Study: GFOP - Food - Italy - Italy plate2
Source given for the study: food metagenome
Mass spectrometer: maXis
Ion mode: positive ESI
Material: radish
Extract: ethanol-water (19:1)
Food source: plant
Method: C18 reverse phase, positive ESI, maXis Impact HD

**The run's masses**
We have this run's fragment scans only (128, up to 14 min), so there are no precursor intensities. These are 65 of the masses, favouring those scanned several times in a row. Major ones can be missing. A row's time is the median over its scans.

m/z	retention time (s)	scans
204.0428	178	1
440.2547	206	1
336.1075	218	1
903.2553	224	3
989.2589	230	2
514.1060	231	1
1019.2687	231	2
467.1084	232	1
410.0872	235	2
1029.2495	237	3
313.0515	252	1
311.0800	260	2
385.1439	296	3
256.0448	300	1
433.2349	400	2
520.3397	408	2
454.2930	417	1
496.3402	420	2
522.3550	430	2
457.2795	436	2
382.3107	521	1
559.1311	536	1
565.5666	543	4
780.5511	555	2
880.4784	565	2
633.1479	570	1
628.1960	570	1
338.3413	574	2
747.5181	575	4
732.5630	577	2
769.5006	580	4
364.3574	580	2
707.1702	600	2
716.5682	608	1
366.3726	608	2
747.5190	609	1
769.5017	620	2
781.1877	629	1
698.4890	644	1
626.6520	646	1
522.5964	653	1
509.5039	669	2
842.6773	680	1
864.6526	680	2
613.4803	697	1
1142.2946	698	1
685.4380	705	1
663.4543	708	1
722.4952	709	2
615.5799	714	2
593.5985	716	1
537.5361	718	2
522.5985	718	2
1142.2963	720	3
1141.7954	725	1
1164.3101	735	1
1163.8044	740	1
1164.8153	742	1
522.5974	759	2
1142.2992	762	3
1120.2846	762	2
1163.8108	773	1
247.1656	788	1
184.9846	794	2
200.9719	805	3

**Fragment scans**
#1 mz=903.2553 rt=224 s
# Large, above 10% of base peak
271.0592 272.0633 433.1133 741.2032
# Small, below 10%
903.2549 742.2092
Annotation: Ion C42H47O22+, likely [M]+ of C42H47O22; structure open.
Peaks: 271.0592: C15H11O5+ | 433.1133: C21H21O10+ | 741.2032: C36H37O17+ | 903.2549: C42H47O22+ (precursor)
Ranked candidates: O=C(C=Cc1ccc(O)cc1)OCC1OC(Oc2cc3c(OC4OC(CO)C(O)C(O)C4O)cc(=O)cc-3oc2-c2ccc(O)cc2)C(OC2OC(CO)C(O)C(O)C2O)C(O)C1O as [M+H]+: 0.05 | O=C(C=Cc1ccc(O)cc1)OCC1OC(OC2C(Oc3cc4c(OC5OC(CO)C(O)C(O)C5O)cc(O)cc4[o+]c3-c3ccc(O)cc3)OC(CO)C(O)C2O)C(O)C(O)C1O as [M]+: 0.05 | none of these: 0.90

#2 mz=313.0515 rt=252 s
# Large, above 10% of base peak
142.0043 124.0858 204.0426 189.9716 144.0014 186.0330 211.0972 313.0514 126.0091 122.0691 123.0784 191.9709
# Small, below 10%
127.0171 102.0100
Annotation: Tentatively Cc1cc(C)nc(NS(=O)(=O)c2ccc(N)c(Cl)c2)n1 (C12H13ClN4O2S, [M+H]+). Class: Benzene and substituted derivatives.
Peaks: 102.0100: C4H5ClN+ | 123.0784: C6H9N3+• | 124.0858: C6H10N3+ | 186.0330: C6H8N3O2S+ | 189.9716: C6H5ClNO2S+ | 211.0972: C12H11N4+ | 313.0514: C12H14ClN4O2S+ (precursor)
Ranked candidates for C12H13ClN4O2S [M+H]+: Cc1cc(C)nc(NS(=O)(=O)c2ccc(N)c(Cl)c2)n1: 0.65 | Cc1cc(C)nc(NS(=O)(=O)c2ccc(N)cc2Cl)n1: 0.05 | none of these: 0.30

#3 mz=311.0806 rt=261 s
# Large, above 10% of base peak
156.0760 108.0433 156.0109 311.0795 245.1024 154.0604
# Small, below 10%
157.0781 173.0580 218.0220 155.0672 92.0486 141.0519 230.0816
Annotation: Likely Sulfadimethoxine, COc1cc(NS(=O)(=O)c2ccc(N)cc2)nc(OC)n1 (C12H14N4O4S, [M+H]+). Class: Benzene and substituted derivatives.
Peaks: 92.0486: C6H6N+ (*c1ccc(N)cc1) | 154.0604: C6H8N3O2+ (*Nc1cc(OC)nc(OC)n1) | 156.0109: C6H6NO2S+ (*S(=O)(=O)c1ccc(N)cc1) | 156.0760: C6H10N3O2+ (*Nc1cc(OC)nc(OC)n1) | 218.0220: C6H8N3O4S+ (*S(=O)(=O)Nc1cc(OC)nc(OC)n1) | 245.1024: C12H13N4O2+ | 311.0795: C12H15N4O4S+ (precursor)
Ranked candidates for C12H14N4O4S [M+H]+: Sulfadimethoxine, COc1cc(NS(=O)(=O)c2ccc(N)cc2)nc(OC)n1: 0.79 | sulphamoprine, COc1cc(OC)nc(NS(=O)(=O)c2ccc(N)cc2)n1: 0.09 | Sulfadoxine, COc1ncnc(NS(=O)(=O)c2ccc(N)cc2)c1OC: 0.05 | none of these: 0.07

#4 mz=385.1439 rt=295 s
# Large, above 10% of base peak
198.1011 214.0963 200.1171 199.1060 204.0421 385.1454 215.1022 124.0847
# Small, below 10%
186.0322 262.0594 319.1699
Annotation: Ion C18H21N6O2S+, likely [M+H]+ of C18H20N6O2S; structure open.

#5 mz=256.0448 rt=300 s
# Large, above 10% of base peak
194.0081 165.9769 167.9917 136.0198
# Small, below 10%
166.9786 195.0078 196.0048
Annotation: Likely 2-[2-(1,3-benzothiazol-2-ylsulfanyl)ethoxy]ethanol, OCCOCCSc1nc2ccccc2s1 (C11H13NO2S2, [M+H]+).
Peaks: 165.9769: C7H4NS2+ (*Sc1nc2ccccc2s1) | 194.0081: C9H8NS2+ (*CCSc1nc2ccccc2s1)
Ranked candidates for C11H13NO2S2 [M+H]+: 2-[2-(1,3-benzothiazol-2-ylsulfanyl)ethoxy]ethanol, OCCOCCSc1nc2ccccc2s1: 0.79 | none of these: 0.21

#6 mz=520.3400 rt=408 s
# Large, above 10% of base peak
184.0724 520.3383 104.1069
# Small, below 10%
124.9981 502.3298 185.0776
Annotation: lysophosphatidylcholine; LPC 18:2; C26H50NO7P; [M+H]+.
Peaks: 104.1069: C5H14NO+ | 184.0724: C5H15NO4P+ | 502.3298: C26H49NO6P+ | 520.3383: C26H51NO7P+ (precursor)

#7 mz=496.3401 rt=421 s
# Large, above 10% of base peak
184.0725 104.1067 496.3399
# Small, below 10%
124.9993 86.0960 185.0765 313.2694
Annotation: [M+H]+ of LPC 16:0, C24H50NO7P (rule-based lipid annotation). Branching and the place of the chain on the backbone are not determined.
Peaks: 86.0960: C5H12N+ | 104.1067: C5H14NO+ | 124.9993: C2H6O4P+ | 184.0725: C5H15NO4P+ | 496.3399: C24H51NO7P+ (precursor)

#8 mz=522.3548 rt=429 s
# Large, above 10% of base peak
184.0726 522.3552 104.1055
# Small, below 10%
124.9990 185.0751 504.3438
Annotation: Lipid: LPC 18:1 (C26H52NO7P, [M+H]+).
Peaks: 124.9990: C2H6O4P+ | 184.0726: C5H15NO4P+ | 504.3438: C26H51NO6P+ | 522.3552: C26H53NO7P+ (precursor)

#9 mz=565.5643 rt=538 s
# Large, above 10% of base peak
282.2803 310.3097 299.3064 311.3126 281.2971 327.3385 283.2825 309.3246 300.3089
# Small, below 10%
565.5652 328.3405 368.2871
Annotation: Likely N-[2-(hexadecanoylamino)ethyl]octadecanamide, CCCCCCCCCCCCCCCCCC(=O)NCCNC(=O)CCCCCCCCCCCCCCC or a close isomer (C36H72N2O2, [M+H]+).
Peaks: 282.2803: C18H36NO+ | 299.3064: C18H39N2O+ | 309.3246: C20H41N2+ | 310.3097: C20H40NO+ | 327.3385: C20H43N2O+ | 565.5652: C36H73N2O2+ (precursor)

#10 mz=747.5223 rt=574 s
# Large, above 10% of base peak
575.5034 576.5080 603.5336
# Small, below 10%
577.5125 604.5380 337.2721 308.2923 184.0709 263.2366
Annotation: Ion C40H76O10P+, likely [M+H]+ of C40H75O10P; structure open. Class: Glycerophospholipids.
Peaks: 263.2366: C18H31O+ | 337.2721: C21H37O3+ | 575.5034: C37H67O4+ | 603.5336: C39H71O4+

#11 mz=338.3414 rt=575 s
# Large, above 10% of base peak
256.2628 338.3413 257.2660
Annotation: Likely N-cyclohexylhexadecanamide, CCCCCCCCCCCCCCCC(=O)NC1CCCCC1 or a close isomer (C22H43NO, [M+H]+).
Peaks: 256.2628: C16H34NO+ | 338.3413: C22H44NO+ (precursor)

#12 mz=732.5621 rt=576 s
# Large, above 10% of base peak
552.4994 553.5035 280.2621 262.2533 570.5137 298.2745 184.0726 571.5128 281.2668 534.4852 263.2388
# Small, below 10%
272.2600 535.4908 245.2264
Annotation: Ion C40H78NO10+, likely [M+H]+ of C40H77NO10; structure open. Class: Sphingolipids.
Peaks: 245.2264: C18H29+ | 262.2533: C18H32N+ | 272.2600: C16H34NO2+ | 280.2621: C18H34NO+ | 298.2745: C18H36NO2+ | 534.4852: C34H64NO3+ | 552.4994: C34H66NO4+

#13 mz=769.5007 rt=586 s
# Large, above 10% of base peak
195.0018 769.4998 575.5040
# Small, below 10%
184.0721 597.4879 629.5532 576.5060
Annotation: This mass peaks at the same time as that of scan 10, and the two masses fit one molecule, C40H75O10P, as [M+H]+ there and [M+Na]+ here. So this ion is probably C40H75NaO10P+.
Peaks: 195.0018: C3H9NaO6P+ | 769.4998: C40H75NaO10P+ (precursor)

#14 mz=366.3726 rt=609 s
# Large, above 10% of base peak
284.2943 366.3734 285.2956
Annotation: Likely N-cyclohexyloctadecanamide, CCCCCCCCCCCCCCCCCC(=O)NC1CCCCC1 or a close isomer (C24H47NO, [M+H]+).
Peaks: 284.2943: C18H38NO+ | 366.3734: C24H48NO+ (precursor)

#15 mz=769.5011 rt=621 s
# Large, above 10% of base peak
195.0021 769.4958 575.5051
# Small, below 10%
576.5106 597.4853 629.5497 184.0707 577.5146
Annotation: Ion C40H75NaO10P+, likely [M+Na]+ of C40H75O10P; structure open. Class: Glycerophospholipids.
Peaks: 195.0021: C3H9NaO6P+ | 575.5051: C37H67O4+ | 629.5497: C39H74NaO4+ | 769.4958: C40H75NaO10P+ (precursor)

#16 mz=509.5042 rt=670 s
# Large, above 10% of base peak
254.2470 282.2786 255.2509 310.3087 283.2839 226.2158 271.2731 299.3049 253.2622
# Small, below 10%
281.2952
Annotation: Tentatively N-[2-(tetradecanoylamino)ethyl]hexadecanamide, CCCCCCCCCCCCCCCC(=O)NCCNC(=O)CCCCCCCCCCCCC or a related isomer (C32H64N2O2, [M+H]+). Class: Fatty Acyls.
Peaks: 226.2158: C14H28NO+ | 253.2622: C16H33N2+ | 254.2470: C16H32NO+ | 271.2731: C16H35N2O+ | 281.2952: C18H37N2+ | 282.2786: C18H36NO+ | 299.3049: C18H39N2O+ | 310.3087: C20H40NO+

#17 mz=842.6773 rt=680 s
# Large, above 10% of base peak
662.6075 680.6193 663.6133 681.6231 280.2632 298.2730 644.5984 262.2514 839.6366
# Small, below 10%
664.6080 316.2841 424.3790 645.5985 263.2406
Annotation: A weak lead: HexCer 42:2;O4, C48H91NO10, [M+H]+.
Peaks: 262.2514: C18H32N+ | 280.2632: C18H34NO+ | 298.2730: C18H36NO2+ | 316.2841: C18H38NO3+ | 424.3790: C26H50NO3+ | 644.5984: C42H78NO3+ | 662.6075: C42H80NO4+ | 680.6193: C42H82NO5+

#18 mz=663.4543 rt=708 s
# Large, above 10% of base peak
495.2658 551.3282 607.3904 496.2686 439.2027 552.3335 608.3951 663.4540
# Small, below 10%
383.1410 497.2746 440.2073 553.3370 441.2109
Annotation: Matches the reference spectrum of Tris(2,4-di-tert-butylphenyl)phosphate. Formula C42H63O4P, ion [M+H]+, structure c1(C(C)(C)C)cc(C(C)(C)C)ccc1OP(=O)(Oc1ccc(C(C)(C)C)cc1C(C)(C)C)Oc1ccc(C(C)(C)C)cc1C(C)(C)C.
Peaks: 383.1410: C22H24O4P+ | 439.2027: C26H32O4P+ | 495.2658: C30H40O4P+ | 551.3282: C34H48O4P+ | 607.3904: C38H56O4P+ | 663.4540: C42H64O4P+ (precursor)

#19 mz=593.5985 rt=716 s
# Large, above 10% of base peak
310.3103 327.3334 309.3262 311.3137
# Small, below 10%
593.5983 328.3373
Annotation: Likely CCCCCCCCCCCCCCCCCC(=O)NCCNC(=O)CCCCCCCCCCCCCCCCC or a close isomer (C38H76N2O2, [M+H]+).
Peaks: 309.3262: C20H41N2+ | 310.3103: C20H40NO+ | 593.5983: C38H77N2O2+ (precursor)

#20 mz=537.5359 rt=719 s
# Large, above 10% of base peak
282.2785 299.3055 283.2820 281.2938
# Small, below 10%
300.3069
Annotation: Tentatively N-[2-(hexadecanoylamino)ethyl]hexadecanamide, CCCCCCCCCCCCCCCC(=O)NCCNC(=O)CCCCCCCCCCCCCCC or a related isomer (C34H68N2O2, [M+H]+). Class: Fatty Acyls.
Peaks: 281.2938: C18H37N2+ | 282.2785: C18H36NO+ | 299.3055: C18H39N2O+

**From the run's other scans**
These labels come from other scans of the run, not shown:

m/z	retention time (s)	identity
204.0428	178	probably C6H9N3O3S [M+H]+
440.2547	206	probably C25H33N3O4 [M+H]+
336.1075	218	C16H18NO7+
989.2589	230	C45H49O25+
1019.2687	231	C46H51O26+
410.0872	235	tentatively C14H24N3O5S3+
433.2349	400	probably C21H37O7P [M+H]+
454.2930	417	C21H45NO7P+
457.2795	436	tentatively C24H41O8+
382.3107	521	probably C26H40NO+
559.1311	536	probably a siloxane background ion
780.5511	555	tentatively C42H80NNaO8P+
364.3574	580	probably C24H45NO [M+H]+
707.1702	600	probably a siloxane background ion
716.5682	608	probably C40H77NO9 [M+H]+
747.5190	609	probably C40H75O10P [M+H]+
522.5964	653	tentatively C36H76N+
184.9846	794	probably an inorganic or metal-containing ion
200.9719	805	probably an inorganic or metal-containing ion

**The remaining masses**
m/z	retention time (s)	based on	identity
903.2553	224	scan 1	probably C42H47O22 [M]+
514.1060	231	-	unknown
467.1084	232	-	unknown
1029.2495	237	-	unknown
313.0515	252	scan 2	tentatively Cc1cc(C)nc(NS(=O)(=O)c2ccc(N)c(Cl)c2)n1, C12H13ClN4O2S [M+H]+, often an added standard
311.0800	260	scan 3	likely Sulfadimethoxine, C12H14N4O4S [M+H]+, often an added standard
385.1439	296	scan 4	probably C18H20N6O2S [M+H]+
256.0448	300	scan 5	likely 2-[2-(1,3-benzothiazol-2-ylsulfanyl)ethoxy]ethanol, C11H13NO2S2 [M+H]+, usually a lab contaminant
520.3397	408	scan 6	LPC 18:2, C26H50NO7P [M+H]+
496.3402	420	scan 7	LPC 16:0, C24H50NO7P [M+H]+
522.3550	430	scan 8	LPC 18:1, C26H52NO7P [M+H]+
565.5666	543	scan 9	likely N-[2-(hexadecanoylamino)ethyl]octadecanamide or an isomer, C36H72N2O2 [M+H]+, usually a lab contaminant
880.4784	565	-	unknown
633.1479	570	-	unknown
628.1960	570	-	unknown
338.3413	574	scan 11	likely N-cyclohexylhexadecanamide or an isomer, C22H43NO [M+H]+, usually a lab contaminant
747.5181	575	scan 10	probably C40H75O10P [M+H]+
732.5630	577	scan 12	probably C40H77NO10 [M+H]+
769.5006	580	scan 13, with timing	probably [M+Na]+ of the molecule that gives 747.5181 (C40H75O10P)
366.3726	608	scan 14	likely N-cyclohexyloctadecanamide or an isomer, C24H47NO [M+H]+, usually a lab contaminant
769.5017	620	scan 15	probably C40H75O10P [M+Na]+
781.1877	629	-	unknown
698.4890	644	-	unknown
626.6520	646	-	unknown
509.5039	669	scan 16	tentatively N-[2-(tetradecanoylamino)ethyl]hexadecanamide or an isomer, C32H64N2O2 [M+H]+, usually a lab contaminant
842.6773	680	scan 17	tentatively HexCer 42:2;O4, C48H91NO10 [M+H]+
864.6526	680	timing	probably [M+Na]+ of the molecule that gives 842.6773 (tentatively HexCer 42:2;O4)
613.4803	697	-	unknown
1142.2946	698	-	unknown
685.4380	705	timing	probably [M+Na]+ of the molecule that gives 663.4543 (putatively Tris(2,4-di-tert-butylphenyl)phosphate), usually a lab contaminant
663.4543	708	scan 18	putatively Tris(2,4-di-tert-butylphenyl)phosphate, C42H63O4P [M+H]+, usually a lab contaminant
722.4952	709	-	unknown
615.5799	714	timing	probably [M+Na]+ of the molecule that gives 593.5985 (C38H76N2O2), usually a lab contaminant
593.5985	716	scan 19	likely CCCCCCCCCCCCCCCCCC(=O)NCCNC(=O)CCCCCCCCCCCCCCCCC or an isomer, C38H76N2O2 [M+H]+, usually a lab contaminant
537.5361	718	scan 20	tentatively N-[2-(hexadecanoylamino)ethyl]hexadecanamide or an isomer, C34H68N2O2 [M+H]+, usually a lab contaminant
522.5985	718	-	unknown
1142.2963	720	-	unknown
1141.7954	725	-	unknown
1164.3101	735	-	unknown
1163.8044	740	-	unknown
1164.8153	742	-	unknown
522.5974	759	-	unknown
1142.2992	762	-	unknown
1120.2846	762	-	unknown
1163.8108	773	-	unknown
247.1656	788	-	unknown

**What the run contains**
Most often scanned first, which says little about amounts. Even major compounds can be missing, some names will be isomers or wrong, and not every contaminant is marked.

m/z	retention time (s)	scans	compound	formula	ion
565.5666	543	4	likely N-[2-(hexadecanoylamino)ethyl]octadecanamide or an isomer, usually a lab contaminant	C36H72N2O2	[M+H]+
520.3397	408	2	LPC 18:2	C26H50NO7P	[M+H]+
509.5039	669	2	tentatively N-[2-(tetradecanoylamino)ethyl]hexadecanamide or an isomer, usually a lab contaminant	C32H64N2O2	[M+H]+
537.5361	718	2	tentatively N-[2-(hexadecanoylamino)ethyl]hexadecanamide or an isomer, usually a lab contaminant	C34H68N2O2	[M+H]+
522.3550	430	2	LPC 18:1	C26H52NO7P	[M+H]+
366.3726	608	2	likely N-cyclohexyloctadecanamide or an isomer, usually a lab contaminant	C24H47NO	[M+H]+
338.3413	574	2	likely N-cyclohexylhexadecanamide or an isomer, usually a lab contaminant	C22H43NO	[M+H]+
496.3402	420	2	LPC 16:0	C24H50NO7P	[M+H]+
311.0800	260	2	likely Sulfadimethoxine, often an added standard	C12H14N4O4S	[M+H]+
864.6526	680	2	tentatively HexCer 42:2;O4	C48H91NO10	probably [M+Na]+
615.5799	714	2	likely CCCCCCCCCCCCCCCCCC(=O)NCCNC(=O)CCCCCCCCCCCCCCCCC or an isomer, usually a lab contaminant	C38H76N2O2	probably [M+Na]+
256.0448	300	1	likely 2-[2-(1,3-benzothiazol-2-ylsulfanyl)ethoxy]ethanol, usually a lab contaminant	C11H13NO2S2	[M+H]+
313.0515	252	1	tentatively Cc1cc(C)nc(NS(=O)(=O)c2ccc(N)c(Cl)c2)n1, often an added standard	C12H13ClN4O2S	[M+H]+
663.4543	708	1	putatively Tris(2,4-di-tert-butylphenyl)phosphate, usually a lab contaminant	C42H63O4P	[M+H]+